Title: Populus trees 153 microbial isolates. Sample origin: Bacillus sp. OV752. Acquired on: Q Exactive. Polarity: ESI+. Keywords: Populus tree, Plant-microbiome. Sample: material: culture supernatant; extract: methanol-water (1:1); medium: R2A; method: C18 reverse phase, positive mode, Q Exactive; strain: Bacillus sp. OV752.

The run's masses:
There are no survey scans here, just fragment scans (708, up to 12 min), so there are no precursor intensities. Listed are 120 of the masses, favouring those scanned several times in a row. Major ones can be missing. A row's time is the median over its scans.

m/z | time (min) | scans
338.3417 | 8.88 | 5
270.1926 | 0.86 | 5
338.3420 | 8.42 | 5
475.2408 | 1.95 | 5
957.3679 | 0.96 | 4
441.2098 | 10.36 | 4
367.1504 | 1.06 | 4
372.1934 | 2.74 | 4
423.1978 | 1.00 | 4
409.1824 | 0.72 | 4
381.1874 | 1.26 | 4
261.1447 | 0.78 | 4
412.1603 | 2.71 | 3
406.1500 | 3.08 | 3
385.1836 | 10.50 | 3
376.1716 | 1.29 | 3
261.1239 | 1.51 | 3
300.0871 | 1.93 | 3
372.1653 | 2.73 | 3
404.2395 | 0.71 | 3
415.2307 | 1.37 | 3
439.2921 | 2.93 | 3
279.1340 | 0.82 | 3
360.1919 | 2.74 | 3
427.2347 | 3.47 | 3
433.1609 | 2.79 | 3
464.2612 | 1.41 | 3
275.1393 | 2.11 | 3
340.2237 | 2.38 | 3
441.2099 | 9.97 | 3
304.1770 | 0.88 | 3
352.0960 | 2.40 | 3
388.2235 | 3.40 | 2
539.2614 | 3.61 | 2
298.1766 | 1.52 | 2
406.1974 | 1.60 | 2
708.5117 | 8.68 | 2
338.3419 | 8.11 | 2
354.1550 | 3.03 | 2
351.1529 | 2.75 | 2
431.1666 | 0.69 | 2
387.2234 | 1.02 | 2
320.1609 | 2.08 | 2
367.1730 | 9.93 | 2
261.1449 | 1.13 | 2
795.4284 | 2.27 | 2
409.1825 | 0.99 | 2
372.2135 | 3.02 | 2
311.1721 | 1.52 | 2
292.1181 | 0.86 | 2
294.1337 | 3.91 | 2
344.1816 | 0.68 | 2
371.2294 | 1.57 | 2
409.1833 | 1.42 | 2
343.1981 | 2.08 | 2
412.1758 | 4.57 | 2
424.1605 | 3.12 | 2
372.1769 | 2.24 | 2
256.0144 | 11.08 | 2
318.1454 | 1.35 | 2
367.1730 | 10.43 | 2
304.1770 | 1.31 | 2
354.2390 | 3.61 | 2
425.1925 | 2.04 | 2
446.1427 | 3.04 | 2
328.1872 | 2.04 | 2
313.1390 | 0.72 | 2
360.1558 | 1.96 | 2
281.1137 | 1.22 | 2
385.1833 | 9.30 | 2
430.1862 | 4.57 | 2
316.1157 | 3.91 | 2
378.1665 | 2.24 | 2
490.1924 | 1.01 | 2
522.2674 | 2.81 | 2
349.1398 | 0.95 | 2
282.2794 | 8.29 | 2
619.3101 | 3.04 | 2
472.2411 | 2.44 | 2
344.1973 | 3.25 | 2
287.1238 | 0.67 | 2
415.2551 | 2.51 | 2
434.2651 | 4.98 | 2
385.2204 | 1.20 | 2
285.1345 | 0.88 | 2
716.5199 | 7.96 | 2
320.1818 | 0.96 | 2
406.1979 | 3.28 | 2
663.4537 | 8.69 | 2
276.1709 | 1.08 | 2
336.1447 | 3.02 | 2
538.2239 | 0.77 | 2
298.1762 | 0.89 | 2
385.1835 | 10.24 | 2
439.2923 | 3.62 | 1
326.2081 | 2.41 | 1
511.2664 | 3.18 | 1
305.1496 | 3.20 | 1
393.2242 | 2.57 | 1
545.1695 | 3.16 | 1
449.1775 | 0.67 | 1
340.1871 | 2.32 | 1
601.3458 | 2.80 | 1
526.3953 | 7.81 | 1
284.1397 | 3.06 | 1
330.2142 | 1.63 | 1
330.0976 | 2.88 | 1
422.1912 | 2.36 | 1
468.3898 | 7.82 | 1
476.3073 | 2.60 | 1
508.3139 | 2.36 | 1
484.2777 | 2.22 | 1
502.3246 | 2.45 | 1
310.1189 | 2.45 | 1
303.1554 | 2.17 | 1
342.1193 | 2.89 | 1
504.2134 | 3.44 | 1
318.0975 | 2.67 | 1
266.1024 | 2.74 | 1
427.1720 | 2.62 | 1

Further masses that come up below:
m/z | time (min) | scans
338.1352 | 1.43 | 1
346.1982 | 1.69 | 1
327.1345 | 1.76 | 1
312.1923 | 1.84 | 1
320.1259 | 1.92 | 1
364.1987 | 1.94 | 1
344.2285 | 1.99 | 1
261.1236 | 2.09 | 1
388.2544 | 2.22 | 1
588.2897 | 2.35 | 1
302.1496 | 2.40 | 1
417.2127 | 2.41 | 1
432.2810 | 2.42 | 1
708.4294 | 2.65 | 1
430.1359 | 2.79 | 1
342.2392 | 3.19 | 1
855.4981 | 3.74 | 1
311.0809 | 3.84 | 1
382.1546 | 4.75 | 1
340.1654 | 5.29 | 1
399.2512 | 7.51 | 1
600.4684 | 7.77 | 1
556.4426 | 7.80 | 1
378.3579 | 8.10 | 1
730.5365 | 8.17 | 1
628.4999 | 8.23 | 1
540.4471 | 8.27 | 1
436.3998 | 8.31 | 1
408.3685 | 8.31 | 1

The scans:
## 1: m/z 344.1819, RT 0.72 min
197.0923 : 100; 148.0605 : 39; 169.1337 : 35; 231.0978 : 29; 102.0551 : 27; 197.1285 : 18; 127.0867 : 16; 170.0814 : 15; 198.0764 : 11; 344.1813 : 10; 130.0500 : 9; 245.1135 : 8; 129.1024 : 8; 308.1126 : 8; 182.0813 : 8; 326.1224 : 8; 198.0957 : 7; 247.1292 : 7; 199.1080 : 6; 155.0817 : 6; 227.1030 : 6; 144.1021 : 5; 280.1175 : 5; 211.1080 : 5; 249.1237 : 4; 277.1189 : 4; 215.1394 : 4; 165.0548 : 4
[M+H]+ of C15H25N3O6; a weak lead is Pro-Val-Glu, CC(C)C(NC(=O)C1CCCN1)C(=O)NC(CCC(=O)O)C(=O)O or something close to it.
Assigned peaks: 102.0551: C4H8NO2+; 127.0867: C6H11N2O+; 129.1024: C6H13N2O+; 130.0500: C5H8NO3+; 144.1021: C7H14NO2+; 148.0605: C5H10NO4+; 155.0817: C7H11N2O2+; 165.0548: C9H9O3+; 169.1337: C9H17N2O+; 170.0814: C8H12NO3+; 182.0813: C9H12NO3+; 197.0923: C9H13N2O3+; 197.1285: C10H17N2O2+; 198.0764: C9H12NO4+; 199.1080: C9H15N2O3+; 211.1080: C10H15N2O3+; 215.1394: C10H19N2O3+; 227.1030: C10H15N2O4+; 231.0978: C9H15N2O5+; 245.1135: C10H17N2O5+ (C5H9NO lost); 247.1292: C10H19N2O5+ (C5H7NO lost); 249.1237: C13H17N2O3+; 277.1189: C14H17N2O4+; 280.1175: C14H18NO5+; 344.1813: C15H26N3O6+ (precursor)

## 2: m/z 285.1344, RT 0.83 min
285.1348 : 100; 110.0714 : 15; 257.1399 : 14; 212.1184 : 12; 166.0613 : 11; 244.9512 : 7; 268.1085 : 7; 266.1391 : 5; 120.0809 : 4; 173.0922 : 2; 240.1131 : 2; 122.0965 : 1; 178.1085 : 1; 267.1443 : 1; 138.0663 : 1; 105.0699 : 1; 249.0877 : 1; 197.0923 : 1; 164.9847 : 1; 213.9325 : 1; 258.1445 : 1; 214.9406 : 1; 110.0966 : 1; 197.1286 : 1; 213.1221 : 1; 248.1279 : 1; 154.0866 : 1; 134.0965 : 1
[M+H]+ of C15H16N4O2; a weak lead is CYCLO(-HIS-PHE), O=C1NC(Cc2cnc[nH]2)C(=O)NC1Cc1ccccc1 or something close to it. Class: Carboxylic acids and derivatives.
Assigned peaks: 105.0699: C8H9+; 110.0714: C5H8N3+; 110.0966: C7H12N+; 122.0965: C8H12N+; 138.0663: C6H8N3O+; 154.0866: C8H12NO2+; 166.0613: C7H8N3O2+; 212.1184: C13H14N3+ (C2H3NO2 lost); 240.1131: C14H14N3O+ (CH3NO lost); 257.1399: C14H17N4O+ (CO lost); 268.1085: C15H14N3O2+ (NH3 lost); 285.1348: C15H17N4O2+ (precursor)

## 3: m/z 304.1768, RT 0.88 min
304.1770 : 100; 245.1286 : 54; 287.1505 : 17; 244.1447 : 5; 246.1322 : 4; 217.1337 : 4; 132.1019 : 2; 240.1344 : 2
[M+H]+ of C15H21N5O2; a weak lead is N=C(N)NCCCC1NC(=O)C(Cc2ccccc2)NC1=O or something close to it. Class: Carboxylic acids and derivatives.
Assigned peaks: 217.1337: C13H17N2O+ (C2H5N3O lost); 244.1447: C14H18N3O+ (CH4N2O lost); 245.1286: C14H17N2O2+ (CH5N3 lost); 287.1505: C15H19N4O2+ (NH3 lost); 304.1770: C15H22N5O2+ (precursor)

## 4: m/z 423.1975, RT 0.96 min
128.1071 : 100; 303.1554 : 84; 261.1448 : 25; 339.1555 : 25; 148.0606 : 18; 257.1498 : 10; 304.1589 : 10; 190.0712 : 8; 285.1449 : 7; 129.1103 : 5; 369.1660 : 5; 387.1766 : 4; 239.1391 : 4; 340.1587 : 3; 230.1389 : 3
[M+H]+ of C17H30N2O10; a weak lead is N-Fructosyl isoleucylglutamate, CCC(C)C(NCC1(O)OCC(O)C(O)C1O)C(=O)NC(CCC(=O)O)C(=O)O or something close to it.
Assigned peaks: 128.1071: C7H14NO+; 148.0606: C5H10NO4+; 190.0712: C7H12NO5+; 257.1498: C12H21N2O4+; 261.1448: C11H21N2O5+; 285.1449: C13H21N2O5+; 303.1554: C13H23N2O6+; 339.1555: C16H23N2O6+; 369.1660: C17H25N2O7+ (3 H2O lost); 387.1766: C17H27N2O8+ (2 H2O lost)

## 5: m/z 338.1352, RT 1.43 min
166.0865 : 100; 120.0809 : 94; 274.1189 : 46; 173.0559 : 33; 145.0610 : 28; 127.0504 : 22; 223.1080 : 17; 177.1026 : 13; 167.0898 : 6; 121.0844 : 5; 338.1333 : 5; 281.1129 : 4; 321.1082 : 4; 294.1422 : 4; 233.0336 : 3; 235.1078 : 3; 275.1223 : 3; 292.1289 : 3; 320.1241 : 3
[M+H]+ of C15H19N3O6; a weak lead is Asp-Gly-Phe, NC(CC(=O)O)C(=O)NCC(=O)NC(Cc1ccccc1)C(=O)O or something close to it.
Assigned peaks: 127.0504: C5H7N2O2+; 145.0610: C5H9N2O3+; 166.0865: C9H12NO2+; 173.0559: C6H9N2O4+; 177.1026: C10H13N2O+; 223.1080: C11H15N2O3+; 274.1189: C14H16N3O3+ (CH2O2 + H2O lost); 281.1129: C13H17N2O5+ (C2H3NO lost); 338.1333: C15H20N3O6+ (precursor)

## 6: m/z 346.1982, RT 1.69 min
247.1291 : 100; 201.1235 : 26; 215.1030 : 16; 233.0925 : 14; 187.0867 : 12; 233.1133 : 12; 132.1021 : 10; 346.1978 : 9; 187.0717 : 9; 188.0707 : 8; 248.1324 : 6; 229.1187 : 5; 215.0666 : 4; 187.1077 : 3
[M+H]+ of C15H27N3O6; a weak lead is Ile-Asp-Val, CCC(C)C(N)C(=O)NC(CC(=O)O)C(=O)NC(C(=O)O)C(C)C or something close to it. Class: Polypeptides.
Assigned peaks: 132.1021: C6H14NO2+; 187.0717: C7H11N2O4+; 187.0867: C11H11N2O+; 188.0707: C11H10NO2+; 201.1235: C9H17N2O3+; 215.1030: C9H15N2O4+; 229.1187: C10H17N2O4+; 233.0925: C12H13N2O3+; 233.1133: C9H17N2O5+; 247.1291: C10H19N2O5+ (C5H9NO lost); 346.1978: C15H28N3O6+ (precursor)

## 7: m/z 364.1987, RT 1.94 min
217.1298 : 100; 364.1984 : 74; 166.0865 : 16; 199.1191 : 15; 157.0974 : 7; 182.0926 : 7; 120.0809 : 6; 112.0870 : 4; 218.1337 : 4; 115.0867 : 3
[M+H]+ of C17H25N5O4; a weak lead is CC(=O)NC(CCCN=C(N)N)C(=O)NC(Cc1ccccc1)C(=O)O or something close to it. Class: Polypeptides.
Chance of each structure for C17H25N5O4 [M+H]+: 0.41 CC(=O)NC(CCCN=C(N)N)C(=O)NC(Cc1ccccc1)C(=O)O; 0.59 something else
Assigned peaks: 112.0870: C5H10N3+; 157.0974: C7H13N2O2+; 166.0865: C9H12NO2+; 182.0926: C8H12N3O2+; 199.1191: C8H15N4O2+; 217.1298: C8H17N4O3+; 364.1984: C17H26N5O4+ (precursor)

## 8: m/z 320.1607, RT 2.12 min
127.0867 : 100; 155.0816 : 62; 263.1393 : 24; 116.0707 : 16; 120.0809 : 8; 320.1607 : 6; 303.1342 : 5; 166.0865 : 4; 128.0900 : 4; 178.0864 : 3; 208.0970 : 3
Likely Gly-Pro-Phe, NCC(=O)N1CCCC1C(=O)NC(Cc1ccccc1)C(=O)O or a close isomer (C16H21N3O4, [M+H]+). Class: Polypeptides.
Assigned peaks: 116.0707: C5H10NO2+; 127.0867: C6H11N2O+; 155.0816: C7H11N2O2+; 166.0865: C9H12NO2+; 263.1393: C14H19N2O3+ (C2H3NO lost); 303.1342: C16H19N2O4+ (NH3 lost); 320.1607: C16H22N3O4+ (precursor)

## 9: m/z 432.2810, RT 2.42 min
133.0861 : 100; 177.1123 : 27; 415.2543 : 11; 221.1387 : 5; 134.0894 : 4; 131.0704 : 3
[M+NH4]+ of C18H38O10: Nonaethylene glycol, OCCOCCOCCOCCOCCOCCOCCOCCOCCO. Class: Organooxygen compounds.
Chance of each structure for C18H38O10 [M+NH4]+: 0.92 Nonaethylene glycol, OCCOCCOCCOCCOCCOCCOCCOCCOCCO; 0.08 something else
Assigned peaks: 133.0861: C6H13O3+ (*CCOCCOCCO); 177.1123: C8H17O4+ (*CCOCCOCCOCCO); 221.1387: C10H21O5+ (*CCOCCOCCOCCOCCO); 415.2543: C18H39O10+ (NH3 lost)

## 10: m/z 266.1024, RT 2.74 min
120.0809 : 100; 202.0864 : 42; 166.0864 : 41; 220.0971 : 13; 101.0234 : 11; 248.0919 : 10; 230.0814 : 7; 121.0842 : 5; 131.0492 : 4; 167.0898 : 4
Likely N-succinyl-phenylalanine, O=C(O)CCC(=O)NC(Cc1ccccc1)C(=O)O (C13H15NO5, [M+H]+). Class: Carboxylic acids and derivatives.
Chance of each structure for C13H15NO5 [M+H]+: 0.74 N-succinyl-phenylalanine, O=C(O)CCC(=O)NC(Cc1ccccc1)C(=O)O; 0.26 something else
Assigned peaks: 101.0234: C4H5O3+ (*C(=O)CCC(=O)O); 166.0864: C9H12NO2+ (*NC(Cc1ccccc1)C(=O)O); 202.0864: C12H12NO2+ (CH2O2 + H2O lost); 220.0971: C12H14NO3+ (CH2O2 lost); 230.0814: C13H12NO3+ (2 H2O lost); 248.0919: C13H14NO4+ (H2O lost)

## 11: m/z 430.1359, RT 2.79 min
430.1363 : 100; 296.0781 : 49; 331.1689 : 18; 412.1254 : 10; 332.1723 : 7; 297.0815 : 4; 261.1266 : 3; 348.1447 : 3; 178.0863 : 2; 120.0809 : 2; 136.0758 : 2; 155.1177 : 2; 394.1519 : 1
Tentatively O=c1[nH]c(=O)c2nc(-c3c[nH]c4ccccc34)c(=O)n(CC(O)C(O)C(O)CO)c2[nH]1 (C19H19N5O7, [M+H]+). Class: Pteridines and derivatives.
Chance of each structure for C19H19N5O7 [M+H]+: 0.55 O=c1[nH]c(=O)c2nc(-c3c[nH]c4ccccc34)c(=O)n(CC(O)C(O)C(O)CO)c2[nH]1; 0.45 something else
Assigned peaks: 178.0863: C10H12NO2+; 296.0781: C14H10N5O3+; 412.1254: C19H18N5O6+ (H2O lost); 430.1363: C19H20N5O7+ (precursor)

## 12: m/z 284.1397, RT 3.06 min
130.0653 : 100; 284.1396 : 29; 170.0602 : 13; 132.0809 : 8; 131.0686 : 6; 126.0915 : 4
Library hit: cyclo(L-Trp-L-Pro); C16H17N3O2; [M+H]+; C1CCN2C(=O)C(Cc3c[nH]c4ccccc34)NC(=O)C12. Class: Organic acids and derivatives > Carboxylic acids and derivatives.
Assigned peaks: 130.0653: C9H8N+ indolylmethyl (quinolinium); 132.0809: C9H10N+ (*Cc1c[nH]c2ccccc12); 170.0602: C11H8NO+; 284.1396: C16H18N3O2+ (precursor)

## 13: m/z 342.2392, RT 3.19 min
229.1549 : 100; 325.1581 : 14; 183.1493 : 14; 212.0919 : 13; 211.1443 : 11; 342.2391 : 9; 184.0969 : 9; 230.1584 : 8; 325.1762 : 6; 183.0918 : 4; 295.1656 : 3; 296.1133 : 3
[M+H]+ of C17H31N3O4: diprotin A, CCC(C)C(N)C(=O)N1CCCC1C(=O)NC(C(=O)O)C(C)CC, or an isomer much like it.
Chance of each structure for C17H31N3O4 [M+H]+: 0.39 diprotin A, CCC(C)C(N)C(=O)N1CCCC1C(=O)NC(C(=O)O)C(C)CC; 0.06 Ile-Pro-Leu, CCC(C)C(N)C(=O)N1CCCC1C(=O)NC(CC(C)C)C(=O)O; 0.05 Leu-Pro-Ile, CCC(C)C(NC(=O)C1CCCN1C(=O)C(N)CC(C)C)C(=O)O; 0.50 something else
Assigned peaks: 183.1493: C10H19N2O+; 184.0969: C9H14NO3+; 211.1443: C11H19N2O2+; 212.0919: C10H14NO4+; 229.1549: C11H21N2O3+; 342.2391: C17H32N3O4+ (precursor)

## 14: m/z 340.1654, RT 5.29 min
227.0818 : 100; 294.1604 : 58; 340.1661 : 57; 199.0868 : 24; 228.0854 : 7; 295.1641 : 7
[M+H]+ of C19H21N3O3; a weak lead is Cc1nc(C(=O)NC(CC(C)C)C(=O)O)cc2c1[nH]c1ccccc12 or something close to it. Class: Harmala alkaloids.
Assigned peaks: 199.0868: C12H11N2O+; 227.0818: C13H11N2O2+; 294.1604: C18H20N3O+ (CH2O2 lost); 340.1661: C19H22N3O3+ (precursor)

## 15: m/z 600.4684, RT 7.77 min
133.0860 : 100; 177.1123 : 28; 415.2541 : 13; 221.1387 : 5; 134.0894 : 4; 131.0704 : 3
Likely Polidocanol, CCCCCCCCCCCCOCCOCCOCCOCCOCCOCCOCCOCCOCCO or a close isomer (C30H62O10, [M+NH4]+). Class: Organooxygen compounds.
Assigned peaks: 133.0860: C6H13O3+; 177.1123: C8H17O4+; 221.1387: C10H21O5+; 415.2541: C18H39O10+

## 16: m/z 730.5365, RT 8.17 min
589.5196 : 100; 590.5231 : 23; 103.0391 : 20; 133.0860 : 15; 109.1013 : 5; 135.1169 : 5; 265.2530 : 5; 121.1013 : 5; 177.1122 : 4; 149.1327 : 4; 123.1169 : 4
Lipid: PE 35:2 (C40H76NO8P, [M+H]+).
Assigned peaks: 103.0391: C4H7O3+; 109.1013: C8H13+; 121.1013: C9H13+; 135.1169: C10H15+; 265.2530: C18H33O+; 589.5196: C38H69O4+

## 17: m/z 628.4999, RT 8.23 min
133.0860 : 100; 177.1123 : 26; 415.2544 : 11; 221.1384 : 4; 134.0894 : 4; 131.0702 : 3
[M+NH4]+ of C32H66O10; a weak lead is CCCCCCCCCCCCCCOCCOCCOCCOCCOCCOCCOCCOCCOCCO or something close to it. Class: Organooxygen compounds.
Assigned peaks: 133.0860: C6H13O3+; 177.1123: C8H17O4+; 415.2544: C18H39O10+

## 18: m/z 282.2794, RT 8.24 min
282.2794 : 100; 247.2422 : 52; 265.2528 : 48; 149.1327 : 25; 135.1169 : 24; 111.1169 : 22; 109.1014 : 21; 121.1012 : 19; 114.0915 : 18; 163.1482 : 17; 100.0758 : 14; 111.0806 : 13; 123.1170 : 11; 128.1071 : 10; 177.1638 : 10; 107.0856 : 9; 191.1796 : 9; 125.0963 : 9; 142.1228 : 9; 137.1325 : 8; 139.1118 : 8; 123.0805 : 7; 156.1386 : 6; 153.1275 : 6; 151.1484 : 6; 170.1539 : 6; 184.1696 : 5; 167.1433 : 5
A weak lead: FA 18:1 amide, C18H35NO, [M+H]+.
Assigned peaks: 100.0758: C5H10NO+; 107.0856: C8H11+; 109.1014: C8H13+; 111.0806: C7H11O+; 111.1169: C8H15+; 114.0915: C6H12NO+; 121.1012: C9H13+; 123.0805: C8H11O+; 123.1170: C9H15+; 125.0963: C8H13O+; 128.1071: C7H14NO+; 135.1169: C10H15+; 137.1325: C10H17+; 139.1118: C9H15O+; 142.1228: C8H16NO+; 149.1327: C11H17+; 151.1484: C11H19+; 153.1275: C10H17O+; 156.1386: C9H18NO+; 167.1433: C11H19O+; 170.1539: C10H20NO+; 184.1696: C11H22NO+ (C7H14 lost); 247.2422: C18H31+ (H2O + NH3 lost); 265.2528: C18H33O+ (NH3 lost); 282.2794: C18H36NO+ (precursor)

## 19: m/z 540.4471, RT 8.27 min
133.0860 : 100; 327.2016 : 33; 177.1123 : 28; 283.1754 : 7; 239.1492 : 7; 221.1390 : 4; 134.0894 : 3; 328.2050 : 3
[M+NH4]+ of C28H58O8; a weak lead is CCCCCCCCCCCCCCOCCOCCOCCOCCOCCOCCOCCO or something close to it. Class: Organooxygen compounds.
Assigned peaks: 239.1492: C10H23O6+; 283.1754: C12H27O7+; 327.2016: C14H31O8+

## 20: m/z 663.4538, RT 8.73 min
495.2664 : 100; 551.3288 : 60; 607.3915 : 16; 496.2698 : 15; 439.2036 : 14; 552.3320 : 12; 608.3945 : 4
Tris(2,4-di-tert-butylphenyl)phosphate, C42H63O4P, [M+H]+, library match (level 2). SMILES CC(C)(C)c1ccc(OP(=O)(Oc2ccc(C(C)(C)C)cc2C(C)(C)C)Oc2ccc(C(C)(C)C)cc2C(C)(C)C)c(C(C)(C)C)c1. (Organic phosphoric acids and derivatives).
Assigned peaks: 439.2036: C26H32O4P+; 495.2664: C30H40O4P+; 551.3288: C34H48O4P+; 607.3915: C38H56O4P+ (C4H8 lost)

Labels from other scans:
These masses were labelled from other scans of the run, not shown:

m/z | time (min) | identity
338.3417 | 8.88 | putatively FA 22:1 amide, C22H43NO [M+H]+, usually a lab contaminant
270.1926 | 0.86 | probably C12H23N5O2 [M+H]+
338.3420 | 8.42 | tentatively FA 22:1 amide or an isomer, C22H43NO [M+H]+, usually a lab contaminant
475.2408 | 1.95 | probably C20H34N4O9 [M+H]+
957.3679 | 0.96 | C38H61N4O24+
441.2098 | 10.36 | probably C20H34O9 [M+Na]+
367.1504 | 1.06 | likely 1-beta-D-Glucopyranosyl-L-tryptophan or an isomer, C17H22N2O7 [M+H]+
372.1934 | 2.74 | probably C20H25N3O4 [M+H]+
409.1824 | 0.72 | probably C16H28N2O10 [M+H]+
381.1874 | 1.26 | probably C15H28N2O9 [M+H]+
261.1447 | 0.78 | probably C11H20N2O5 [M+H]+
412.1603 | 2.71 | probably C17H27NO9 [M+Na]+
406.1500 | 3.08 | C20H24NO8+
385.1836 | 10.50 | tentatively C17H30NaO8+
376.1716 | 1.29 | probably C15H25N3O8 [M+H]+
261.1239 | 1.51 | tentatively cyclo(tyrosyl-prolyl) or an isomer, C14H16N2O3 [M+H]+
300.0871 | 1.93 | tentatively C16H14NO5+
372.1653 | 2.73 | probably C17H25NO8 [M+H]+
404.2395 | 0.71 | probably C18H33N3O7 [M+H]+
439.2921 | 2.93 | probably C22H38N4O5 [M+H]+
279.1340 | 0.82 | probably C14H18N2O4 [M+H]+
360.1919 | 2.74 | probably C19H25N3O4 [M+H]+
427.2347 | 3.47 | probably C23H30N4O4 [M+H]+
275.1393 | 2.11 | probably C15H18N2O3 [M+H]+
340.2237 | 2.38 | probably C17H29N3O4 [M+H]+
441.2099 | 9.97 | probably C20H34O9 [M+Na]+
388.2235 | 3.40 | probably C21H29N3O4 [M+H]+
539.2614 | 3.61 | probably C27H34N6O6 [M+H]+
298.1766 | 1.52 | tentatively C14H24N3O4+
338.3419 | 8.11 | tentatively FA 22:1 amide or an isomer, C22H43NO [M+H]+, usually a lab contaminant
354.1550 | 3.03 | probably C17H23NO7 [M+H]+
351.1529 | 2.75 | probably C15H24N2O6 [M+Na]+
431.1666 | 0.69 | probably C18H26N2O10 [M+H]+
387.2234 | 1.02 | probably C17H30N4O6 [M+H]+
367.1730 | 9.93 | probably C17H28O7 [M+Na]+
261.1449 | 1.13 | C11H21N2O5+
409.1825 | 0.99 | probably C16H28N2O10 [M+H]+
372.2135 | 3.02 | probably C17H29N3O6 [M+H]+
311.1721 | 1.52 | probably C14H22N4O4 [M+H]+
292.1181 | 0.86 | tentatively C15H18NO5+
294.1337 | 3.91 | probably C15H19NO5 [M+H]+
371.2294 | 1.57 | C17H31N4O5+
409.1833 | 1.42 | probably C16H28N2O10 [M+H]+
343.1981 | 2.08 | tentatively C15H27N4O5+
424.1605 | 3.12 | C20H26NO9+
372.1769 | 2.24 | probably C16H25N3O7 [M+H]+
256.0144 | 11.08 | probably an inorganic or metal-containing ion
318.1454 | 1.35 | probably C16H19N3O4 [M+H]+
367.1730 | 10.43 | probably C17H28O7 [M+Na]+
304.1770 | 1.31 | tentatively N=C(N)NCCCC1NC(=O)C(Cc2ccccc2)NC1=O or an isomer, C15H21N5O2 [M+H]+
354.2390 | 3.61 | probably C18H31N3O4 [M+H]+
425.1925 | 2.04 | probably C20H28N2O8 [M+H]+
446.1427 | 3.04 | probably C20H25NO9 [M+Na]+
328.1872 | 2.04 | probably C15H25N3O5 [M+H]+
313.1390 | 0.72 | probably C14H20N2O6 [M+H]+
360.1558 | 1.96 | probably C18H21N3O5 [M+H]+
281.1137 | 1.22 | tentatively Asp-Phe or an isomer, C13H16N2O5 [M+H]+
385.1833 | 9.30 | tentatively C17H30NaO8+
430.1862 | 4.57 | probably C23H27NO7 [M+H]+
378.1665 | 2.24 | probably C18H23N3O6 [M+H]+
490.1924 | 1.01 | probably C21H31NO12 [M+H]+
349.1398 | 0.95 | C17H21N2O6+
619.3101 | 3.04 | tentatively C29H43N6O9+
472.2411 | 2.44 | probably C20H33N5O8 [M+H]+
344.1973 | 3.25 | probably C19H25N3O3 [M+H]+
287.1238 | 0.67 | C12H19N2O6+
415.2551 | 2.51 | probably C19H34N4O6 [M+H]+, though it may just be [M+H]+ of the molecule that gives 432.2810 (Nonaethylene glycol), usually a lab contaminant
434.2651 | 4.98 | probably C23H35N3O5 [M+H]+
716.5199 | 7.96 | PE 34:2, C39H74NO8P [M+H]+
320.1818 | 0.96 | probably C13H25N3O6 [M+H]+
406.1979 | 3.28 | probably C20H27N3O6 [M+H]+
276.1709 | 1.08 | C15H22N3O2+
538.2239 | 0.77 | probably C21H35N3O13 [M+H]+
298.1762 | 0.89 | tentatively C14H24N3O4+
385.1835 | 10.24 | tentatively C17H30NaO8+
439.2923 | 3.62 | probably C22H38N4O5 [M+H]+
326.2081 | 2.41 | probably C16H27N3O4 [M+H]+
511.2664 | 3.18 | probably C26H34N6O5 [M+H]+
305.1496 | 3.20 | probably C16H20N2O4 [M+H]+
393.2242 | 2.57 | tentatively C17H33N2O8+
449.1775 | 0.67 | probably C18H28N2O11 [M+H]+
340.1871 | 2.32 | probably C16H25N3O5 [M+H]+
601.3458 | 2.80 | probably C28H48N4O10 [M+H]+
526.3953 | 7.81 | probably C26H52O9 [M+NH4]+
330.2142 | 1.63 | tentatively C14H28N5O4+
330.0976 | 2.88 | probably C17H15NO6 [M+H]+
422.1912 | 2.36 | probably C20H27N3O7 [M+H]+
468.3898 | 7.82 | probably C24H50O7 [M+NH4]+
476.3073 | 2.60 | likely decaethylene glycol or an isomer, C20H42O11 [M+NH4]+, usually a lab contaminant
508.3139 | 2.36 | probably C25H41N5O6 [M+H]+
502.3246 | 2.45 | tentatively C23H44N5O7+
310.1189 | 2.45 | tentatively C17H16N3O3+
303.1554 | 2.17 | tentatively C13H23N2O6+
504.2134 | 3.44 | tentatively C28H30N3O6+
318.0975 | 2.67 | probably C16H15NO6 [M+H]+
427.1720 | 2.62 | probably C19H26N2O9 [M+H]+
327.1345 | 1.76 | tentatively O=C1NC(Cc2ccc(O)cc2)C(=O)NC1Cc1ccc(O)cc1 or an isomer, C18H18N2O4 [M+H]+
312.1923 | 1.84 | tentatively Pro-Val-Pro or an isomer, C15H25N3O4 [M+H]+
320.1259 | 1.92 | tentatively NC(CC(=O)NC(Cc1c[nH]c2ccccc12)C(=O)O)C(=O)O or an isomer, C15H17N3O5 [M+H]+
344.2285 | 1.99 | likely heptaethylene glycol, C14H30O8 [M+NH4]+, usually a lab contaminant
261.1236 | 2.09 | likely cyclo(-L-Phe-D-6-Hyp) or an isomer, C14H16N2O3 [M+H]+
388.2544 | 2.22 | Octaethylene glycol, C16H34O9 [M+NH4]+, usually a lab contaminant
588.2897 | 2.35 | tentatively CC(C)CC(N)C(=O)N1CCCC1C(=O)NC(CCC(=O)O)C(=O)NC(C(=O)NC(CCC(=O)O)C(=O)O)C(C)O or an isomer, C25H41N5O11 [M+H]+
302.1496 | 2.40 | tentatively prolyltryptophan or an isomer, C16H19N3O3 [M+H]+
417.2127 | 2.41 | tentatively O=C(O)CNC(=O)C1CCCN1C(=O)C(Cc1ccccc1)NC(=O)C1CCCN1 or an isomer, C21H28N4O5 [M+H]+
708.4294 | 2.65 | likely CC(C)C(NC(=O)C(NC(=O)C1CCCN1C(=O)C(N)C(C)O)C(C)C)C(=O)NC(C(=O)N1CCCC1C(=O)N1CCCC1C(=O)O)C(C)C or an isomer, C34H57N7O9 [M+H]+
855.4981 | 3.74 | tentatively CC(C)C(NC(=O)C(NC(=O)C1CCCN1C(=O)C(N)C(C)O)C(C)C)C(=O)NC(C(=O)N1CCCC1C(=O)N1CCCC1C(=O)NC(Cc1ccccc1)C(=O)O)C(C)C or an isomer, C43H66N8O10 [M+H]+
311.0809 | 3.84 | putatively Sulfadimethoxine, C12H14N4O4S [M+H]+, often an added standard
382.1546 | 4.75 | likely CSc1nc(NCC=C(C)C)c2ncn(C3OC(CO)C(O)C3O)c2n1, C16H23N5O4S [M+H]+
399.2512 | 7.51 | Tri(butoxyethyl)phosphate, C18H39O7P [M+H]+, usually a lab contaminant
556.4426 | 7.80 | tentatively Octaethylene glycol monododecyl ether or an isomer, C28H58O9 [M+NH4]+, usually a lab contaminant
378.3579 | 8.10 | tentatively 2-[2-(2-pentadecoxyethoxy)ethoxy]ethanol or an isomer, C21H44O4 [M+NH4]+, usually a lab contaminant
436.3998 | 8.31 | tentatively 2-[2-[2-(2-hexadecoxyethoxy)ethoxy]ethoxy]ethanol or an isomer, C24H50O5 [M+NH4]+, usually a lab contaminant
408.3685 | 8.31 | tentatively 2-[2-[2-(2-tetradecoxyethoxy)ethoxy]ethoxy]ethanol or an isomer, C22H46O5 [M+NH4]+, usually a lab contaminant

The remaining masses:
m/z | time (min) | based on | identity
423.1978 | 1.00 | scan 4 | tentatively N-Fructosyl isoleucylglutamate or an isomer, C17H30N2O10 [M+H]+
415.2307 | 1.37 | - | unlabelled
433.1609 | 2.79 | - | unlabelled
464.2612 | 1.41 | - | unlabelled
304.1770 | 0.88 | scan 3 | tentatively N=C(N)NCCCC1NC(=O)C(Cc2ccccc2)NC1=O or an isomer, C15H21N5O2 [M+H]+
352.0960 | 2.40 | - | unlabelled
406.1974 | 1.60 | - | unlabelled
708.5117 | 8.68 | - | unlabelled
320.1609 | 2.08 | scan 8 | likely Gly-Pro-Phe or an isomer, C16H21N3O4 [M+H]+
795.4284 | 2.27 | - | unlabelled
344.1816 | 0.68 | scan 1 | tentatively Pro-Val-Glu or an isomer, C15H25N3O6 [M+H]+
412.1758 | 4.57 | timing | probably [M+H-H2O]+ of the molecule that gives 430.1862 (C23H27NO7)
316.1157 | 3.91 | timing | probably [M+Na]+ of the molecule that gives 294.1337 (C15H19NO5)
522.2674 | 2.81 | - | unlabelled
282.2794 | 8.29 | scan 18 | tentatively FA 18:1 amide, C18H35NO [M+H]+, usually a lab contaminant
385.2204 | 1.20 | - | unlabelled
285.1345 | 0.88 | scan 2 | tentatively CYCLO(-HIS-PHE) or an isomer, C15H16N4O2 [M+H]+
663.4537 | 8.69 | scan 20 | putatively Tris(2,4-di-tert-butylphenyl)phosphate, C42H63O4P [M+H]+, usually a lab contaminant
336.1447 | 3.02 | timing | probably [M+H-H2O]+ of the molecule that gives 354.1550 (C17H23NO7)
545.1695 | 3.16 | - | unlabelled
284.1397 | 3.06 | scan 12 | putatively cyclo(L-Trp-L-Pro), C16H17N3O2 [M+H]+
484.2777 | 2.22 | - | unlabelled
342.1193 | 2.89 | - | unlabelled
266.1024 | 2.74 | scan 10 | likely N-succinyl-phenylalanine, C13H15NO5 [M+H]+
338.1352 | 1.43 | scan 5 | tentatively Asp-Gly-Phe or an isomer, C15H19N3O6 [M+H]+
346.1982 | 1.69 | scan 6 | tentatively Ile-Asp-Val or an isomer, C15H27N3O6 [M+H]+
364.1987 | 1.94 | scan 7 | tentatively CC(=O)NC(CCCN=C(N)N)C(=O)NC(Cc1ccccc1)C(=O)O or an isomer, C17H25N5O4 [M+H]+
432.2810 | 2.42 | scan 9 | Nonaethylene glycol, C18H38O10 [M+NH4]+, usually a lab contaminant
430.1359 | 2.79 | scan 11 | tentatively O=c1[nH]c(=O)c2nc(-c3c[nH]c4ccccc34)c(=O)n(CC(O)C(O)C(O)CO)c2[nH]1, C19H19N5O7 [M+H]+
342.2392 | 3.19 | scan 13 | diprotin A or an isomer, C17H31N3O4 [M+H]+
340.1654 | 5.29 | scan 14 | tentatively Cc1nc(C(=O)NC(CC(C)C)C(=O)O)cc2c1[nH]c1ccccc12 or an isomer, C19H21N3O3 [M+H]+
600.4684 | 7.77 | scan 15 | likely Polidocanol or an isomer, C30H62O10 [M+NH4]+, usually a lab contaminant
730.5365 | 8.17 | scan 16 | PE 35:2, C40H76NO8P [M+H]+
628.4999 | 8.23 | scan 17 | tentatively CCCCCCCCCCCCCCOCCOCCOCCOCCOCCOCCOCCOCCOCCO or an isomer, C32H66O10 [M+NH4]+, usually a lab contaminant
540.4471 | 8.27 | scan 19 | tentatively CCCCCCCCCCCCCCOCCOCCOCCOCCOCCOCCOCCO or an isomer, C28H58O8 [M+NH4]+, usually a lab contaminant

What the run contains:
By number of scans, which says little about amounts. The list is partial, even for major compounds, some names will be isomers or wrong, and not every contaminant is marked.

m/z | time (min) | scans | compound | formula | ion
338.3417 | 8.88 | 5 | putatively FA 22:1 amide, usually a lab contaminant | C22H43NO | [M+H]+
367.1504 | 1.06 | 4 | likely 1-beta-D-Glucopyranosyl-L-tryptophan or an isomer | C17H22N2O7 | [M+H]+
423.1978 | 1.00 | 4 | tentatively N-Fructosyl isoleucylglutamate or an isomer | C17H30N2O10 | [M+H]+
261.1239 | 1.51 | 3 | tentatively cyclo(tyrosyl-prolyl) or an isomer | C14H16N2O3 | [M+H]+
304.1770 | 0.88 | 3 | tentatively N=C(N)NCCCC1NC(=O)C(Cc2ccccc2)NC1=O or an isomer | C15H21N5O2 | [M+H]+
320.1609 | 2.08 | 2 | likely Gly-Pro-Phe or an isomer | C16H21N3O4 | [M+H]+
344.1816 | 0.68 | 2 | tentatively Pro-Val-Glu or an isomer | C15H25N3O6 | [M+H]+
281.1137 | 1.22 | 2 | tentatively Asp-Phe or an isomer | C13H16N2O5 | [M+H]+
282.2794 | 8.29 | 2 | tentatively FA 18:1 amide, usually a lab contaminant | C18H35NO | [M+H]+
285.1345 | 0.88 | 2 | tentatively CYCLO(-HIS-PHE) or an isomer | C15H16N4O2 | [M+H]+
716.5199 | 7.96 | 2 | PE 34:2 | C39H74NO8P | [M+H]+
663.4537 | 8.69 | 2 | putatively Tris(2,4-di-tert-butylphenyl)phosphate, usually a lab contaminant | C42H63O4P | [M+H]+
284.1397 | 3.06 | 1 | putatively cyclo(L-Trp-L-Pro) | C16H17N3O2 | [M+H]+
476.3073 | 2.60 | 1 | likely decaethylene glycol or an isomer, usually a lab contaminant | C20H42O11 | [M+NH4]+
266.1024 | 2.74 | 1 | likely N-succinyl-phenylalanine | C13H15NO5 | [M+H]+
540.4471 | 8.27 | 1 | tentatively CCCCCCCCCCCCCCOCCOCCOCCOCCOCCOCCOCCO or an isomer, usually a lab contaminant | C28H58O8 | [M+NH4]+
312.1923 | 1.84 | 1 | tentatively Pro-Val-Pro or an isomer | C15H25N3O4 | [M+H]+
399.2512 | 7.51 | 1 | Tri(butoxyethyl)phosphate, usually a lab contaminant | C18H39O7P | [M+H]+
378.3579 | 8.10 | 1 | tentatively 2-[2-(2-pentadecoxyethoxy)ethoxy]ethanol or an isomer, usually a lab contaminant | C21H44O4 | [M+NH4]+
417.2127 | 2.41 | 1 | tentatively O=C(O)CNC(=O)C1CCCN1C(=O)C(Cc1ccccc1)NC(=O)C1CCCN1 or an isomer | C21H28N4O5 | [M+H]+
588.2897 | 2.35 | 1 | tentatively CC(C)CC(N)C(=O)N1CCCC1C(=O)NC(CCC(=O)O)C(=O)NC(C(=O)NC(CCC(=O)O)C(=O)O)C(C)O or an isomer | C25H41N5O11 | [M+H]+
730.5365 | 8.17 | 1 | PE 35:2 | C40H76NO8P | [M+H]+
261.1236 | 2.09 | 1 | likely cyclo(-L-Phe-D-6-Hyp) or an isomer | C14H16N2O3 | [M+H]+
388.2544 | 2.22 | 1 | Octaethylene glycol, usually a lab contaminant | C16H34O9 | [M+NH4]+
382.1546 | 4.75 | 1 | likely CSc1nc(NCC=C(C)C)c2ncn(C3OC(CO)C(O)C3O)c2n1 | C16H23N5O4S | [M+H]+
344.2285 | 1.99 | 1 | likely heptaethylene glycol, usually a lab contaminant | C14H30O8 | [M+NH4]+
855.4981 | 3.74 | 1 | tentatively CC(C)C(NC(=O)C(NC(=O)C1CCCN1C(=O)C(N)C(C)O)C(C)C)C(=O)NC(C(=O)N1CCCC1C(=O)N1CCCC1C(=O)NC(Cc1ccccc1)C(=O)O)C(C)C or an isomer | C43H66N8O10 | [M+H]+
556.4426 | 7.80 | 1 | tentatively Octaethylene glycol monododecyl ether or an isomer, usually a lab contaminant | C28H58O9 | [M+NH4]+
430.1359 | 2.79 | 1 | tentatively O=c1[nH]c(=O)c2nc(-c3c[nH]c4ccccc34)c(=O)n(CC(O)C(O)C(O)CO)c2[nH]1 | C19H19N5O7 | [M+H]+
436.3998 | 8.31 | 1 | tentatively 2-[2-[2-(2-hexadecoxyethoxy)ethoxy]ethoxy]ethanol or an isomer, usually a lab contaminant | C24H50O5 | [M+NH4]+
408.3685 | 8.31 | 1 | tentatively 2-[2-[2-(2-tetradecoxyethoxy)ethoxy]ethoxy]ethanol or an isomer, usually a lab contaminant | C22H46O5 | [M+NH4]+
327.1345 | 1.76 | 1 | tentatively O=C1NC(Cc2ccc(O)cc2)C(=O)NC1Cc1ccc(O)cc1 or an isomer | C18H18N2O4 | [M+H]+
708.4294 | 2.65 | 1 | likely CC(C)C(NC(=O)C(NC(=O)C1CCCN1C(=O)C(N)C(C)O)C(C)C)C(=O)NC(C(=O)N1CCCC1C(=O)N1CCCC1C(=O)O)C(C)C or an isomer | C34H57N7O9 | [M+H]+
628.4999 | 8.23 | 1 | tentatively CCCCCCCCCCCCCCOCCOCCOCCOCCOCCOCCOCCOCCOCCO or an isomer, usually a lab contaminant | C32H66O10 | [M+NH4]+
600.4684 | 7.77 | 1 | likely Polidocanol or an isomer, usually a lab contaminant | C30H62O10 | [M+NH4]+
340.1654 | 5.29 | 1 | tentatively Cc1nc(C(=O)NC(CC(C)C)C(=O)O)cc2c1[nH]c1ccccc12 or an isomer | C19H21N3O3 | [M+H]+
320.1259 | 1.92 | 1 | tentatively NC(CC(=O)NC(Cc1c[nH]c2ccccc12)C(=O)O)C(=O)O or an isomer | C15H17N3O5 | [M+H]+
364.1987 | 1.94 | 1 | tentatively CC(=O)NC(CCCN=C(N)N)C(=O)NC(Cc1ccccc1)C(=O)O or an isomer | C17H25N5O4 | [M+H]+
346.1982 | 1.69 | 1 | tentatively Ile-Asp-Val or an isomer | C15H27N3O6 | [M+H]+
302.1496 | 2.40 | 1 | tentatively prolyltryptophan or an isomer | C16H19N3O3 | [M+H]+
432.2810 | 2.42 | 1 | Nonaethylene glycol, usually a lab contaminant | C18H38O10 | [M+NH4]+
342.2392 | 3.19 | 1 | diprotin A or an isomer | C17H31N3O4 | [M+H]+
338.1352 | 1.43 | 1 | tentatively Asp-Gly-Phe or an isomer | C15H19N3O6 | [M+H]+
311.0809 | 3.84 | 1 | putatively Sulfadimethoxine, often an added standard | C12H14N4O4S | [M+H]+